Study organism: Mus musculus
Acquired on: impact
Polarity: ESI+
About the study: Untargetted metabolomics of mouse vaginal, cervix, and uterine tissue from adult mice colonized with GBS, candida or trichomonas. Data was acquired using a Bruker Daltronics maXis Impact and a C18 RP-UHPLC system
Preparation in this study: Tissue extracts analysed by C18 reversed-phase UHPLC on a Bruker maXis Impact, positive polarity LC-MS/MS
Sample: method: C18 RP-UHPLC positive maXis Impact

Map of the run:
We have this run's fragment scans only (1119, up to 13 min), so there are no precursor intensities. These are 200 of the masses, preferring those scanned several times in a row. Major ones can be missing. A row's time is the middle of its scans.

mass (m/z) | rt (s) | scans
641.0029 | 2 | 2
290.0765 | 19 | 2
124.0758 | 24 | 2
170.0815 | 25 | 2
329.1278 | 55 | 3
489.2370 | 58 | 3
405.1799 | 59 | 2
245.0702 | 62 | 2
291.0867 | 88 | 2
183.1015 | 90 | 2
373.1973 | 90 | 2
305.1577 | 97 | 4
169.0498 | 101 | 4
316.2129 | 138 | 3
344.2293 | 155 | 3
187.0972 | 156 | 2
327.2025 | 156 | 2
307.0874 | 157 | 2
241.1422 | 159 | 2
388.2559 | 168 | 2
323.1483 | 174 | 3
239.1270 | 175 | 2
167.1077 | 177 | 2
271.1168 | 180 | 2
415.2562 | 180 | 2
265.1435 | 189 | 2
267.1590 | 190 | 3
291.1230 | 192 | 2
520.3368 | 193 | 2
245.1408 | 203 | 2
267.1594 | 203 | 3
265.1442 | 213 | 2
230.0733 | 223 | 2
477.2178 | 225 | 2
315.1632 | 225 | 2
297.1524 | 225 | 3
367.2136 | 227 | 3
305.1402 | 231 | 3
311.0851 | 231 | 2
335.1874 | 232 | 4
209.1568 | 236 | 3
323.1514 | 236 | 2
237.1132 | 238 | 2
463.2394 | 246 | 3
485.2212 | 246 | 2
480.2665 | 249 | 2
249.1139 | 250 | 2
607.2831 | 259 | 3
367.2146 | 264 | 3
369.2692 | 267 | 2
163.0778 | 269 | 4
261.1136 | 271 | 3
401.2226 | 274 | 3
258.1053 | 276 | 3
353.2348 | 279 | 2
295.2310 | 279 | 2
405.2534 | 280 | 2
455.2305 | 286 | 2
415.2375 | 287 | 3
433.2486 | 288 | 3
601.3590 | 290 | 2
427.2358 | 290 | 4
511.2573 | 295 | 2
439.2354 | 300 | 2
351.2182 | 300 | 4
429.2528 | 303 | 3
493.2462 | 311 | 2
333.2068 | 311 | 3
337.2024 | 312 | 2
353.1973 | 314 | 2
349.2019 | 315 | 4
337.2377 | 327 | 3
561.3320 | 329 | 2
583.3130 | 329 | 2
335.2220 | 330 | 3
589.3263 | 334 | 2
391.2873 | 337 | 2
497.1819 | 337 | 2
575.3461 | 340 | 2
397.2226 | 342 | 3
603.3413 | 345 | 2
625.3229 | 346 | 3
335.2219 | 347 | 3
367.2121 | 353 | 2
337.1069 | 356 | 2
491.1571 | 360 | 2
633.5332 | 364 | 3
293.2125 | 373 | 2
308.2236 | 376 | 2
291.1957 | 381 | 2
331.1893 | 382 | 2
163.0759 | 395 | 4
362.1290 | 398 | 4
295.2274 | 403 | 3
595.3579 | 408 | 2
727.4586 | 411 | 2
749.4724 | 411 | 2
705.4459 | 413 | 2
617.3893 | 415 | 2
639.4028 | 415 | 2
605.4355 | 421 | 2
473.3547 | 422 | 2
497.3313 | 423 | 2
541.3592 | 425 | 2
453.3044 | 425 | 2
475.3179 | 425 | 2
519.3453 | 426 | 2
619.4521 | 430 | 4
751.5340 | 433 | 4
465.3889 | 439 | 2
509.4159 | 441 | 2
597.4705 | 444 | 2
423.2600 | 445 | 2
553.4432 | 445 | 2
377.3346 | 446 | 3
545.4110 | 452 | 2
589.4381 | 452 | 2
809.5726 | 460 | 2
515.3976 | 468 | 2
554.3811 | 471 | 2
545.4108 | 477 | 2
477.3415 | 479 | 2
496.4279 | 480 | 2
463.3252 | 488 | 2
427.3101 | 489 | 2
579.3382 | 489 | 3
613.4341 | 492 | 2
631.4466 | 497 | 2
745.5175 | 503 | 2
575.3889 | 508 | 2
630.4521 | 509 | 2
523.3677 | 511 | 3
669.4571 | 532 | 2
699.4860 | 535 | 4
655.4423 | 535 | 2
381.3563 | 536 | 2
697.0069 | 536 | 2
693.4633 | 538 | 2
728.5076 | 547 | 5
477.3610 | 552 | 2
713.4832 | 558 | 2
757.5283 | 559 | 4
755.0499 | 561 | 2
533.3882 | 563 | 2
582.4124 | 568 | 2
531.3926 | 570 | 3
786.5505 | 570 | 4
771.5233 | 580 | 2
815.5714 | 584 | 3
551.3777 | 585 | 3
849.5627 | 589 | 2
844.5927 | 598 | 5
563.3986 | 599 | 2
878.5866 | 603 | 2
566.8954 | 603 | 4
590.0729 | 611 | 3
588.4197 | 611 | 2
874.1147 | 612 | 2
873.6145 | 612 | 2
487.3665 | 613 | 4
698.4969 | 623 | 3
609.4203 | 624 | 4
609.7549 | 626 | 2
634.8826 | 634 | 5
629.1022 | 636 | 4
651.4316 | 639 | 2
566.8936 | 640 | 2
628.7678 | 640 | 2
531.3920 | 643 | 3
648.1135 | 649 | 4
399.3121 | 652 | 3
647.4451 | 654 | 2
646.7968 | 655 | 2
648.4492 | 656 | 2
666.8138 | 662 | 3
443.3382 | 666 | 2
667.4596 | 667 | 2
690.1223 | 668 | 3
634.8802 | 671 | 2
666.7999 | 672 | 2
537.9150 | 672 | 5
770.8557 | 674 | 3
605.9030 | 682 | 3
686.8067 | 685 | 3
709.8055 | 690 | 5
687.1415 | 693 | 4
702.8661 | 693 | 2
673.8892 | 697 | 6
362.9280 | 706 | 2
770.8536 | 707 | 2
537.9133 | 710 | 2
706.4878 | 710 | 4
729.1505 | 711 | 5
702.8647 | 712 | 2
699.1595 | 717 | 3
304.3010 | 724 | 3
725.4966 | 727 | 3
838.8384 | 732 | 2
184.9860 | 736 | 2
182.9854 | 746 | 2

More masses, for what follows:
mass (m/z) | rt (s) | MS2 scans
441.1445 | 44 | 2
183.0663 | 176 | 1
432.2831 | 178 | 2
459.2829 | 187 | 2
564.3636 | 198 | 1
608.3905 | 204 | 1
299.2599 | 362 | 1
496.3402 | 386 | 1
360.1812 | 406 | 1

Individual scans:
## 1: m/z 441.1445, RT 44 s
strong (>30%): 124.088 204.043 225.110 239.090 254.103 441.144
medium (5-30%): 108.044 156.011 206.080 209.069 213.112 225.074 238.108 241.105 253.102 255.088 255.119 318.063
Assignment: [M+H]+ of C18H24N4O7S; best candidate, uncertain: Cc1cc(C)nc(NS(=O)(=O)c2ccc(NC3OC(CO)C(O)C(O)C3O)cc2)n1.
Structure candidates for C18H24N4O7S [M+H]+, most likely first:
  Cc1cc(C)nc(NS(=O)(=O)c2ccc(NC3OC(CO)C(O)C(O)C3O)cc2)n1: 54%
  Cc1cc(C)nc(NS(=O)(=O)c2ccc(NCC(=O)C(O)C(O)C(O)CO)cc2)n1 (in silico): 3%
  not listed: 43%
Peaks:
  108.044 C6H6NO+
  124.088 C6H10N3+
  156.011 C6H6NO2S+
  225.110 C7H17N2O6+
  238.108 C12H16NO4+
  239.090 C16H15S+
  253.102 C12H17N2O2S+ loss of C6H8N2O5
  318.063 C15H12NO7+
  441.144 C18H25N4O7S+ precursor

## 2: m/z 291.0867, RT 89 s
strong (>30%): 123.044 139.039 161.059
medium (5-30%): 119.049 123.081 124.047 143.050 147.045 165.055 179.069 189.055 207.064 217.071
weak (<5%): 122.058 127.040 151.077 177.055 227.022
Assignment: Putatively epicatechin (C15H14O6, [M+H]+): Oc1cc(O)c2c(c1)OC(c1ccc(O)c(O)c1)C(O)C2 Could also be 3`,4,4`,5,7-Pentahydroxyflavan (Oc1cc(O)c2c(c1)OC(c1ccc(O)c(O)c1)CC2O). Class: Phenylpropanoids and polyketides / Flavonoids.
Peaks:
  123.044 C7H7O2+ loss of C8H8O4
  127.040 C6H7O3+ loss of C9H8O3
  139.039 C7H7O3+ loss of C8H8O3
  143.050 C10H7O+ loss of C5H8O5
  147.045 C9H7O2+ loss of C6H8O4
  165.055 C9H9O3+ loss of C6H6O3
  177.055 C10H9O3+ loss of C5H6O3
  189.055 C11H9O3+ loss of C4H6O3

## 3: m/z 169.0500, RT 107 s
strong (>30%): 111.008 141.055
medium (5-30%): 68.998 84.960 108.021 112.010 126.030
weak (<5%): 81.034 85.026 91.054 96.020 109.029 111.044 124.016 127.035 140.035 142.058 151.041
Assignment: [M+H]+ of C8H8O4; best candidate, uncertain: 2,6-Dimethoxyquinone, COC1=CC(=O)C=C(OC)C1=O. Likely class: Organooxygen compounds.
Structure candidates for C8H8O4 [M+H]+, most likely first:
  2,6-Dimethoxyquinone, COC1=CC(=O)C=C(OC)C1=O: 60%
  2,5-Dimethoxy-1,4-benzoquinone, COC1=CC(=O)C(OC)=CC1=O: 14%
  4,5-dimethoxycyclohexa-3,5-diene-1,2-dione, COC1=CC(=O)C(=O)C=C1OC: 5%
  3,5-dimethoxycyclohexa-3,5-diene-1,2-dione, COC1=CC(=O)C(=O)C(OC)=C1: 4%
  not listed: 17%
Peaks:
  68.998 C3HO2+ loss of C5H8O2
  109.029 C6H5O2+ loss of C2H4O2
  111.008 C5H3O3+ loss of C3H6O
  141.055 C7H9O3+ loss of CO

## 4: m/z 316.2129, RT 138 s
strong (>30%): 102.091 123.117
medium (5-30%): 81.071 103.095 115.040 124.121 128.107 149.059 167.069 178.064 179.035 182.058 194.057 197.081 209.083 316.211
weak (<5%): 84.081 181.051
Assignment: Ion C16H30NO5+, likely [M+H]+ of C16H29NO5; structure open. A better scan would help confirm this.
Structure candidates for C16H29NO5 [M+H]+, most likely first:
  COC(=O)CCC(=O)OCCN1C(C)(C)CC(O)CC1(C)C: 9%
  CC1(C)CC(OC(=O)CCCC(=O)O)CC(C)(C)N1CCO (in silico): 3%
  not listed: 88%
Peaks:
  81.071 C6H9+
  84.081 C5H10N+
  102.091 C5H12NO+
  115.040 C5H7O3+
  123.117 C9H15+ loss of C7H15NO5
  128.107 C7H14NO+ loss of C9H16O4
  149.059 C9H9O2+
  316.211 C16H30NO5+ precursor

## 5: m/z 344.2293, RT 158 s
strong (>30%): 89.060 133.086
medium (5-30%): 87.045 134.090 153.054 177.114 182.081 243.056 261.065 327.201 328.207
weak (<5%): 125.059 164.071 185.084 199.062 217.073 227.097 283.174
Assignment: [M+NH4]+ of C14H30O8: heptaethylene glycol, OCCOCCOCCOCCOCCOCCOCCO. Likely class: Organooxygen compounds.
Structure candidates for C14H30O8 [M+NH4]+, most likely first:
  heptaethylene glycol, OCCOCCOCCOCCOCCOCCOCCO: 93%
  not listed: 7%
Peaks:
  87.045 C4H7O2+
  89.060 C4H9O2+
  133.086 C6H13O3+
  177.114 C8H17O4+
  182.081 C9H12NO3+
  327.201 C14H31O8+ loss of NH3

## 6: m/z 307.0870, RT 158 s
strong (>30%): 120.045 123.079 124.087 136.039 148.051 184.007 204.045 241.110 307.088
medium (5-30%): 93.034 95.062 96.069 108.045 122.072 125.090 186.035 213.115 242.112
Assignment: [M+H]+ of C13H14N4O3S, probably Cc1cc(C)nc(NS(=O)(=O)c2ccc(NC=O)cc2)n1. Likely class: Benzene and substituted derivatives.
Structure candidates for C13H14N4O3S [M+H]+, most likely first:
  Cc1cc(C)nc(NS(=O)(=O)c2ccc(NC=O)cc2)n1: 72%
  not listed: 28%
Peaks:
  93.034 C6H5O+
  95.062 C5H7N2+
  108.045 C6H6NO+ loss of C7H9N3O2S
  120.045 C7H6NO+ loss of C6H9N3O2S
  122.072 C6H8N3+ loss of C7H7NO3S
  123.079 C6H9N3+•
  124.087 C6H10N3+ loss of C7H5NO3S
  136.039 C7H6NO2+ loss of C6H9N3OS
  148.051 C7H6N3O+ loss of C6H9NO2S
  184.007 C7H6NO3S+ loss of C6H9N3
  186.035 C6H8N3O2S+ loss of C7H7NO
  204.045 C6H10N3O3S+ loss of C7H5N
  213.115 C12H13N4+ loss of CH2O3S
  241.110 C13H13N4O+ loss of H2O2S
  307.088 C13H15N4O3S+ precursor

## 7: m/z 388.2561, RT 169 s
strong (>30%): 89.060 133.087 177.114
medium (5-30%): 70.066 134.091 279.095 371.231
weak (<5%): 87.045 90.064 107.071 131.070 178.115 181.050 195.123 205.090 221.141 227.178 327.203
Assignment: [M+NH4]+ of C16H34O9: Octaethylene glycol, OCCOCCOCCOCCOCCOCCOCCOCCO. Likely class: Organooxygen compounds.
Structure candidates for C16H34O9 [M+NH4]+, most likely first:
  Octaethylene glycol, OCCOCCOCCOCCOCCOCCOCCOCCO: 91%
  not listed: 9%
Peaks:
  89.060 C4H9O2+
  133.087 C6H13O3+
  177.114 C8H17O4+
  371.231 C16H35O9+ loss of NH3

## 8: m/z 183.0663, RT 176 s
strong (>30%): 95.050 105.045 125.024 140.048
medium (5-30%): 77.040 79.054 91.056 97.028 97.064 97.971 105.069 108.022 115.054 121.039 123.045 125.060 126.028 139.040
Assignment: [M+H]+ of C9H10O4; a weak lead is Syringaldehyde, COc1cc(C=O)cc(OC)c1O or something close to it. Likely class: Phenols.
Structure candidates for C9H10O4 [M+H]+, most likely first:
  Syringaldehyde, COc1cc(C=O)cc(OC)c1O: 37%
  not listed: 63%
Peaks:
  77.040 C6H5+ loss of C3H6O4
  79.054 C6H7+ loss of C3H4O4
  95.050 C6H7O+ loss of C3H4O3
  97.028 C5H5O2+ loss of C4H6O2
  108.022 C6H4O2+•
  123.045 C7H7O2+ loss of C2H4O2
  125.024 C6H5O3+ loss of C3H6O
  125.060 C7H9O2+ loss of C2H2O2
  139.040 C7H7O3+ loss of C2H4O
  140.048 C7H8O3+•

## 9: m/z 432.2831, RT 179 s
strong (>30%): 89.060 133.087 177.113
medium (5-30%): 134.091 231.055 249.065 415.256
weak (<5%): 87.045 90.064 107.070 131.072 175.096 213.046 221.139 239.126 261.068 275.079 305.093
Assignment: [M+NH4]+ of C18H38O10, probably Nonaethylene glycol, OCCOCCOCCOCCOCCOCCOCCOCCOCCO. Likely class: Organooxygen compounds.
Structure candidates for C18H38O10 [M+NH4]+, most likely first:
  Nonaethylene glycol, OCCOCCOCCOCCOCCOCCOCCOCCOCCO: 85%
  not listed: 15%
Peaks:
  89.060 C4H9O2+
  133.087 C6H13O3+
  177.113 C8H17O4+
  415.256 C18H39O10+ loss of NH3

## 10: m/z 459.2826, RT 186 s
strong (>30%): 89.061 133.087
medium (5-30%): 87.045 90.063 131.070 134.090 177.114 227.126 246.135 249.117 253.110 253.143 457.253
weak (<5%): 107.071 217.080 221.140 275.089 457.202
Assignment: [M+H]+ of C20H42O11, probably decaethylene glycol, OCCOCCOCCOCCOCCOCCOCCOCCOCCOCCO. Likely class: Organooxygen compounds.
Structure candidates for C20H42O11 [M+H]+, most likely first:
  decaethylene glycol, OCCOCCOCCOCCOCCOCCOCCOCCOCCOCCO: 84%
  not listed: 16%
Peaks:
  87.045 C4H7O2+
  89.061 C4H9O2+
  131.070 C6H11O3+
  133.087 C6H13O3+
  177.114 C8H17O4+

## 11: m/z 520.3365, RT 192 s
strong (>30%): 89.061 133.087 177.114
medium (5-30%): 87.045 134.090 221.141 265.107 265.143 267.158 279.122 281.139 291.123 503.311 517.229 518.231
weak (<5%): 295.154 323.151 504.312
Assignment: C22H46O12, [M+NH4]+: undecaethylene glycol or an isomer (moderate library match). OCCOCCOCCOCCOCCOCCOCCOCCOCCOCCOCCO. Belongs to Organic oxygen compounds / Organooxygen compounds.
Peaks:
  87.045 C4H7O2+
  89.061 C4H9O2+
  133.087 C6H13O3+
  177.114 C8H17O4+
  503.311 C22H47O12+ loss of NH3

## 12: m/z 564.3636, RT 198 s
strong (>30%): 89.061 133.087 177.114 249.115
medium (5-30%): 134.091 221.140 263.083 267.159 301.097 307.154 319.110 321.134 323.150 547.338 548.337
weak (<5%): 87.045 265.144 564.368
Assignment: C24H50O13, [M+NH4]+: dodecaethylene glycol or an isomer (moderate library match). C(COCCOCCO)OCCOCCOCCOCCOCCOCCOCCOCCOCCO. Belongs to Organic oxygen compounds > Organooxygen compounds.
Peaks:
  87.045 C4H7O2+
  89.061 C4H9O2+
  133.087 C6H13O3+
  177.114 C8H17O4+
  221.140 C10H21O5+
  547.338 C24H51O13+ loss of NH3
  564.368 C24H54NO13+ precursor

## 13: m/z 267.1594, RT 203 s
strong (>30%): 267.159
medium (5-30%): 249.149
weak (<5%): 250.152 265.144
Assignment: Ion C15H23O4+, likely [M+H]+ of C15H22O4; structure open.
Peaks:
  249.149 C15H21O3+ loss of H2O
  267.159 C15H23O4+ precursor

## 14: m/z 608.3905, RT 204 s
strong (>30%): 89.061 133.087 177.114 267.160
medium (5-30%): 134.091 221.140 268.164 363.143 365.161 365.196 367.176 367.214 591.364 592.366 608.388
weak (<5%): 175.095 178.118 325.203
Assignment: [M+NH4]+ of C26H54O14; best candidate, uncertain: HO-PEG13-OH, OCCOCCOCCOCCOCCOCCOCCOCCOCCOCCOCCOCCOCCO. Likely class: Organooxygen compounds.
Structure candidates for C26H54O14 [M+NH4]+, most likely first:
  HO-PEG13-OH, OCCOCCOCCOCCOCCOCCOCCOCCOCCOCCOCCOCCOCCO: 60%
  not listed: 40%
Peaks:
  89.061 C4H9O2+
  133.087 C6H13O3+
  177.114 C8H17O4+
  221.140 C10H21O5+
  267.160 C15H23O4+
  325.203 C18H29O5+
  591.364 C26H55O14+ loss of NH3
  608.388 C26H58NO14+ precursor

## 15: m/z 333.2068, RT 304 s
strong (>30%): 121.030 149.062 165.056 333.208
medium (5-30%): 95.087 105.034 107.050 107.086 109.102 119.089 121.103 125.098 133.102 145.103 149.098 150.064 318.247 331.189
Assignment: Ion C20H29O4+, likely [M+H]+ of C20H28O4; structure open.
Peaks:
  105.034 C7H5O+
  107.050 C7H7O+
  107.086 C8H11+
  109.102 C8H13+
  121.030 C7H5O2+
  121.103 C9H13+
  133.102 C10H13+
  165.056 C9H9O3+ loss of C11H20O
  333.208 C20H29O4+ precursor

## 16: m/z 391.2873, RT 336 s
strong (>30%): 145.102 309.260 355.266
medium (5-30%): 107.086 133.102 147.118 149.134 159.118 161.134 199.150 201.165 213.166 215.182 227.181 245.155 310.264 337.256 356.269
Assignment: Neutral formula C24H38O4 ([M+H]+); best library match 12-Ketolithocholic acid, SMILES CC(CCC(=O)O)C1CCC2C3CCC4CC(O)CCC4(C)C3CC(=O)C12C. No standard was run, so an isomer is possible. Compound class: Steroids and steroid derivatives.
Peaks:
  107.086 C8H11+
  133.102 C10H13+
  145.102 C11H13+
  147.118 C11H15+
  149.134 C11H17+
  159.118 C12H15+
  161.134 C12H17+
  199.150 C15H19+ loss of C9H20O4
  201.165 C15H21+ loss of C9H18O4
  213.166 C16H21+ loss of C8H18O4
  215.182 C16H23+ loss of C8H16O4
  227.181 C17H23+ loss of C7H16O4
  245.155 C16H21O2+ loss of C8H18O2
  309.260 C23H33+
  337.256 C24H33O+ loss of 3 H2O
  355.266 C24H35O2+ loss of 2 H2O

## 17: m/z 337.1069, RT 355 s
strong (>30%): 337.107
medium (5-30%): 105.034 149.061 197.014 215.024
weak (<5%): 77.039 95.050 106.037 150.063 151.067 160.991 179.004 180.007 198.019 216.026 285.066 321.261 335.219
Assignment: [M+Na]+ of C18H18O5, probably Diethylene glycol dibenzoate, O=C(OCCOCCOC(=O)c1ccccc1)c1ccccc1.

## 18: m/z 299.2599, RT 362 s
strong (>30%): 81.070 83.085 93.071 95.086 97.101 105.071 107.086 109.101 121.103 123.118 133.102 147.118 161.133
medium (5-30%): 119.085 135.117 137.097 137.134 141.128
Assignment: A weak lead: FA 16:1;O ethyl ester, C18H34O3, [M+H]+.
Peaks:
  81.070 C6H9+
  83.085 C6H11+
  93.071 C7H9+
  95.086 C7H11+
  97.101 C7H13+
  105.071 C8H9+
  107.086 C8H11+
  109.101 C8H13+ loss of C10H22O3
  121.103 C9H13+
  123.118 C9H15+ loss of C9H20O3
  133.102 C10H13+
  135.117 C10H15+
  137.097 C9H13O+
  137.134 C10H17+ loss of C8H18O3
  141.128 C9H17O+ loss of C9H18O2
  147.118 C11H15+
  161.133 C12H17+

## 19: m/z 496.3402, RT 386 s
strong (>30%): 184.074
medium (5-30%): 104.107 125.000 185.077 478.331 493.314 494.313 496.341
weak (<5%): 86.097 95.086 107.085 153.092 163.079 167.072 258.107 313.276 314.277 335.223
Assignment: Level 3: LPC 16:0 | C24H50NO7P | [M+H]+. The spectrum gives chain length, not branching or attachment site.
Peaks:
  86.097 C5H12N+
  104.107 C5H14NO+
  125.000 C2H6O4P+
  184.074 C5H15NO4P+
  313.276 C19H37O3+ loss of C5H14NO4P
  478.331 C24H49NO6P+ loss of H2O
  496.341 C24H51NO7P+ precursor

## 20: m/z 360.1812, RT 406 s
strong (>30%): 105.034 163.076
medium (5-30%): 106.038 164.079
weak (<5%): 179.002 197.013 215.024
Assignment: [M+NH4]+ of C20H22O5; best candidate, uncertain: Di(propylene glycol) dibenzoate, CC(COCC(C)OC(=O)c1ccccc1)OC(=O)c1ccccc1. Likely class: Benzene and substituted derivatives.
Structure candidates for C20H22O5 [M+NH4]+, most likely first:
  Di(propylene glycol) dibenzoate, CC(COCC(C)OC(=O)c1ccccc1)OC(=O)c1ccccc1: 63%
  2-(2-benzoyloxypropoxy)propyl benzoate, CC(COC(=O)c1ccccc1)OCC(C)OC(=O)c1ccccc1: 14%
  2-(1-benzoyloxypropan-2-yloxy)propyl benzoate, CC(COC(=O)c1ccccc1)OC(C)COC(=O)c1ccccc1: 6%
  3-(3-benzoyloxypropoxy)propyl benzoate, O=C(OCCCOCCCOC(=O)c1ccccc1)c1ccccc1: 4%
  not listed: 13%
Peaks:
  105.034 C7H5O+
  163.076 C10H11O2+ loss of C10H15NO3

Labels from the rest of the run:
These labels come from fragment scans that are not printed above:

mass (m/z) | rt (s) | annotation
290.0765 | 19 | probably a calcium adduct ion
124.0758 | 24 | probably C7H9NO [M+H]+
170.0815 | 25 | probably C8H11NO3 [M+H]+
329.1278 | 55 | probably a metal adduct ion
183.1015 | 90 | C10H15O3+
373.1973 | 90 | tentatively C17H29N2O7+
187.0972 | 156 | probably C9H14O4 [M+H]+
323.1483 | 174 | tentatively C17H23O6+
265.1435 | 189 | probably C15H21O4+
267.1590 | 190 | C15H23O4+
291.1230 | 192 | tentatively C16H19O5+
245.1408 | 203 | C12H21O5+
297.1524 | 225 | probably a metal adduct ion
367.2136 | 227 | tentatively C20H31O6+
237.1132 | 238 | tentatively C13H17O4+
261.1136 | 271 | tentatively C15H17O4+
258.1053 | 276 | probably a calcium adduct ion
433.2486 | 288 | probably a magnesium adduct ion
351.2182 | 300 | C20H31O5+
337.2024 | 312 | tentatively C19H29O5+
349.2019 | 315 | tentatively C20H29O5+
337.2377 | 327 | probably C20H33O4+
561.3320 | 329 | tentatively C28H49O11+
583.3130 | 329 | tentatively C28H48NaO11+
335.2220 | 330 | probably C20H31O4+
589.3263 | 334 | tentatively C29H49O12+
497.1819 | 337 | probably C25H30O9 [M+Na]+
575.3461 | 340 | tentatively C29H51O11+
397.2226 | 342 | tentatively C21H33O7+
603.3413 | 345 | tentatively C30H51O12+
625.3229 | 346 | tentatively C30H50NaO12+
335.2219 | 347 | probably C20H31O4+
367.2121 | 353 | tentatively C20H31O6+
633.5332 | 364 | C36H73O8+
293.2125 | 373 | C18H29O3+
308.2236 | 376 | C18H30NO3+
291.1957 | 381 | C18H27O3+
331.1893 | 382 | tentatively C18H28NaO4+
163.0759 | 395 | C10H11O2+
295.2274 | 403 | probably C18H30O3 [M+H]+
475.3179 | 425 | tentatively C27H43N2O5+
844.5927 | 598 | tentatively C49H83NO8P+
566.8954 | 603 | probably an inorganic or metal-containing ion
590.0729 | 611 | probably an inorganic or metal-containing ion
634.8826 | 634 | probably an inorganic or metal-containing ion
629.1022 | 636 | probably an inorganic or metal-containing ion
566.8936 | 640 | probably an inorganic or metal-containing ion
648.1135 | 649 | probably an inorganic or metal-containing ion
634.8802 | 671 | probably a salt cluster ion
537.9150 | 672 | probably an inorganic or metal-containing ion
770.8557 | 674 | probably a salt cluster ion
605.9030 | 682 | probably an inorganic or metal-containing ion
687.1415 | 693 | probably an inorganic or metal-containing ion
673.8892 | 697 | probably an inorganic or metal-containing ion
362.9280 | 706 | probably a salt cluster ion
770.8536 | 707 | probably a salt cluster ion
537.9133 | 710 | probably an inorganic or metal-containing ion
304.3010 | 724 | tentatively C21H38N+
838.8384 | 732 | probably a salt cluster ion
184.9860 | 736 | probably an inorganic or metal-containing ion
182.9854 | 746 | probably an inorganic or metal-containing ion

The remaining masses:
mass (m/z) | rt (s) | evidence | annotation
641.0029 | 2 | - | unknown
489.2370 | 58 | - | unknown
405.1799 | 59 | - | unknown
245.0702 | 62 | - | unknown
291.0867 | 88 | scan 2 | putatively epicatechin or an isomer, C15H14O6 [M+H]+
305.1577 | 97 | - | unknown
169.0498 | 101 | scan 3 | tentatively 2,6-Dimethoxyquinone, C8H8O4 [M+H]+
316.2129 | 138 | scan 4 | probably C16H29NO5 [M+H]+
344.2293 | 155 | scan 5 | heptaethylene glycol, C14H30O8 [M+NH4]+, usually a lab contaminant
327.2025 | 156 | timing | probably [M+H]+ of the molecule that gives 344.2293 (heptaethylene glycol), usually a lab contaminant
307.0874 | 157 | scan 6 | likely Cc1cc(C)nc(NS(=O)(=O)c2ccc(NC=O)cc2)n1, C13H14N4O3S [M+H]+
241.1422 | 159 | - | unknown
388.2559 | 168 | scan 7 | Octaethylene glycol, C16H34O9 [M+NH4]+, usually a lab contaminant
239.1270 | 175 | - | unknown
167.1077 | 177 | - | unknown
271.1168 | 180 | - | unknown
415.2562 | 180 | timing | probably [M+H]+ of the molecule that gives 432.2831 (likely Nonaethylene glycol), usually a lab contaminant
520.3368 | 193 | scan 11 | tentatively undecaethylene glycol or an isomer, C22H46O12 [M+NH4]+, usually a lab contaminant
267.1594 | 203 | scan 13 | probably C15H22O4 [M+H]+
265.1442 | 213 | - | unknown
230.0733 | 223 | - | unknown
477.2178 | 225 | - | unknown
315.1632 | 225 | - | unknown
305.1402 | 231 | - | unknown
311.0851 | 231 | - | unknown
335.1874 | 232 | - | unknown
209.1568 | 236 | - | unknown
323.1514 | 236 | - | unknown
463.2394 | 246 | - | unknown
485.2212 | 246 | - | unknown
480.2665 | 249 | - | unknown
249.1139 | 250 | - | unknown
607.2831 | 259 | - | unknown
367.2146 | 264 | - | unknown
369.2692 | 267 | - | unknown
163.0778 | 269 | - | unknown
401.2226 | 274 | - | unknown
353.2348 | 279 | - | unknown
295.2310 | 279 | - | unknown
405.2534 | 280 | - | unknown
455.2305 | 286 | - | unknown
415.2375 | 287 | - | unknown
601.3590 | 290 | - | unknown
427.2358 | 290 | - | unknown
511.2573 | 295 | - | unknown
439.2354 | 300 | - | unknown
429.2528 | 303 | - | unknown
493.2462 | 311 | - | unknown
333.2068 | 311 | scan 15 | probably C20H28O4 [M+H]+
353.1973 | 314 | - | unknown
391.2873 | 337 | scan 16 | putatively 12-Ketolithocholic acid, C24H38O4 [M+H]+
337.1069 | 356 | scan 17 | likely Diethylene glycol dibenzoate, C18H18O5 [M+Na]+, usually a lab contaminant
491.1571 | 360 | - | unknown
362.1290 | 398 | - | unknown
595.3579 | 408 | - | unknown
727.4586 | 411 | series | probably a PEG-type polymer or detergent, one of a series with steps of C2H4O
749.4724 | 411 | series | probably a PEG-type polymer or detergent, one of a series with steps of C2H4O
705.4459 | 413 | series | probably a PEG-type polymer or detergent, one of a series with steps of C2H4O
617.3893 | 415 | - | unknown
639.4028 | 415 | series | probably a PEG-type polymer or detergent, one of a series with steps of C2H4O
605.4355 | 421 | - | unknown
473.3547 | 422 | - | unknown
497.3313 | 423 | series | probably a PEG-type polymer or detergent, one of a series with steps of C2H4O
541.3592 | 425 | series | probably a PEG-type polymer or detergent, one of a series with steps of C2H4O
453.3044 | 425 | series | probably a PEG-type polymer or detergent, one of a series with steps of C2H4O
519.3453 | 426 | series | probably a PEG-type polymer or detergent, one of a series with steps of C2H4O
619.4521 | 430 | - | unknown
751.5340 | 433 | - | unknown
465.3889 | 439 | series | probably a PEG-type polymer or detergent, one of a series with steps of C2H4O
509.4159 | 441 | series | probably a PEG-type polymer or detergent, one of a series with steps of C2H4O
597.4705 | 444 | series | probably a PEG-type polymer or detergent, one of a series with steps of C2H4O
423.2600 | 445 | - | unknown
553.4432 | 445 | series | probably a PEG-type polymer or detergent, one of a series with steps of C2H4O
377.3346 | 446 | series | probably a PEG-type polymer or detergent, one of a series with steps of C2H4O
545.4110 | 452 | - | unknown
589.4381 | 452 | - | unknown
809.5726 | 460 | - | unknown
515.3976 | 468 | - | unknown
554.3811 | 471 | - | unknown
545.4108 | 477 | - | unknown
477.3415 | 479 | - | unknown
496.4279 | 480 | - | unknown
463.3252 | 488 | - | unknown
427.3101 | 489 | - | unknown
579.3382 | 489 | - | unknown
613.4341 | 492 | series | probably a PEG-type polymer or detergent, one of a series with steps of C2H4O
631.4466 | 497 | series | probably a PEG-type polymer or detergent, one of a series with steps of C2H4O
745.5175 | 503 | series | probably a PEG-type polymer or detergent, one of a series with steps of C2H4O
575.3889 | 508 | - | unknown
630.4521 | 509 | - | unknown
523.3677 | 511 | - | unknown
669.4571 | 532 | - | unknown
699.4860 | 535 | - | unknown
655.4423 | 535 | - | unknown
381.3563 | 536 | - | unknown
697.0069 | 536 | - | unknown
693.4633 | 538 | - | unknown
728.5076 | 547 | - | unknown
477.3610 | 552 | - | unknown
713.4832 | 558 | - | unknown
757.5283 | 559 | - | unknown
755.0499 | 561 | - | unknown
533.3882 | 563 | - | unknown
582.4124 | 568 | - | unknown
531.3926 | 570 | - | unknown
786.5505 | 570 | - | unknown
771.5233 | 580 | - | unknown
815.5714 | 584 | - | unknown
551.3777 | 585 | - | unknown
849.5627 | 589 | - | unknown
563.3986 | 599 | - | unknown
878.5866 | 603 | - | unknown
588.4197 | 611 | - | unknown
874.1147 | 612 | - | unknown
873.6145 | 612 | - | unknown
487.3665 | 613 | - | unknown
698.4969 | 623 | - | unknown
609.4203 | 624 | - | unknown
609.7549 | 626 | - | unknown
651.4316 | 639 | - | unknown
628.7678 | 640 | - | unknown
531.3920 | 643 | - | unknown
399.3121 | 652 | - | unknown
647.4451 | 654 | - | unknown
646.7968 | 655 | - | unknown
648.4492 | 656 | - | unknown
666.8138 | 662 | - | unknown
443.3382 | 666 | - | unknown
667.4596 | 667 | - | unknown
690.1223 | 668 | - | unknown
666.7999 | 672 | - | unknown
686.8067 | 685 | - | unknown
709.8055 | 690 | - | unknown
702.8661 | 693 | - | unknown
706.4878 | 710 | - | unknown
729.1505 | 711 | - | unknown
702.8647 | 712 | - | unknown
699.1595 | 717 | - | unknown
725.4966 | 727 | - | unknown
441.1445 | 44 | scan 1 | tentatively Cc1cc(C)nc(NS(=O)(=O)c2ccc(NC3OC(CO)C(O)C(O)C3O)cc2)n1, C18H24N4O7S [M+H]+
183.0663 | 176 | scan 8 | tentatively Syringaldehyde or an isomer, C9H10O4 [M+H]+
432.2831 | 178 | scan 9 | likely Nonaethylene glycol, C18H38O10 [M+NH4]+, usually a lab contaminant
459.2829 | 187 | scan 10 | likely decaethylene glycol, C20H42O11 [M+H]+, usually a lab contaminant
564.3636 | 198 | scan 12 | tentatively dodecaethylene glycol or an isomer, C24H50O13 [M+NH4]+, usually a lab contaminant
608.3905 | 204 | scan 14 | tentatively HO-PEG13-OH, C26H54O14 [M+NH4]+, usually a lab contaminant
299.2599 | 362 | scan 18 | tentatively FA 16:1;O ethyl ester, C18H34O3 [M+H]+
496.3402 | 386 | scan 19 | LPC 16:0, C24H50NO7P [M+H]+
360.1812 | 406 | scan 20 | tentatively Di(propylene glycol) dibenzoate, C20H22O5 [M+NH4]+, usually a lab contaminant

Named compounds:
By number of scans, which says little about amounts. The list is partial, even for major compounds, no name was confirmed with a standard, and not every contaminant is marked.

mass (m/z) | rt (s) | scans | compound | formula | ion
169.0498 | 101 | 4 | tentatively 2,6-Dimethoxyquinone | C8H8O4 | [M+H]+
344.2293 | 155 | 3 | heptaethylene glycol, usually a lab contaminant | C14H30O8 | [M+NH4]+
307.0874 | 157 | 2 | likely Cc1cc(C)nc(NS(=O)(=O)c2ccc(NC=O)cc2)n1 | C13H14N4O3S | [M+H]+
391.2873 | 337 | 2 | putatively 12-Ketolithocholic acid | C24H38O4 | [M+H]+
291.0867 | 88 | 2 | putatively epicatechin or an isomer | C15H14O6 | [M+H]+
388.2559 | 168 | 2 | Octaethylene glycol, usually a lab contaminant | C16H34O9 | [M+NH4]+
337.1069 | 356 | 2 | likely Diethylene glycol dibenzoate, usually a lab contaminant | C18H18O5 | [M+Na]+
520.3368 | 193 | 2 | tentatively undecaethylene glycol or an isomer, usually a lab contaminant | C22H46O12 | [M+NH4]+
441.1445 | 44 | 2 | tentatively Cc1cc(C)nc(NS(=O)(=O)c2ccc(NC3OC(CO)C(O)C(O)C3O)cc2)n1 | C18H24N4O7S | [M+H]+
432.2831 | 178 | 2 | likely Nonaethylene glycol, usually a lab contaminant | C18H38O10 | [M+NH4]+
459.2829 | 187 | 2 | likely decaethylene glycol, usually a lab contaminant | C20H42O11 | [M+H]+
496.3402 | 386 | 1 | LPC 16:0 | C24H50NO7P | [M+H]+
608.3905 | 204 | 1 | tentatively HO-PEG13-OH, usually a lab contaminant | C26H54O14 | [M+NH4]+
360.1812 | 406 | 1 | tentatively Di(propylene glycol) dibenzoate, usually a lab contaminant | C20H22O5 | [M+NH4]+
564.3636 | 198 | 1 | tentatively dodecaethylene glycol or an isomer, usually a lab contaminant | C24H50O13 | [M+NH4]+
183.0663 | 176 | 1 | tentatively Syringaldehyde or an isomer | C9H10O4 | [M+H]+
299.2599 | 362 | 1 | tentatively FA 16:1;O ethyl ester | C18H34O3 | [M+H]+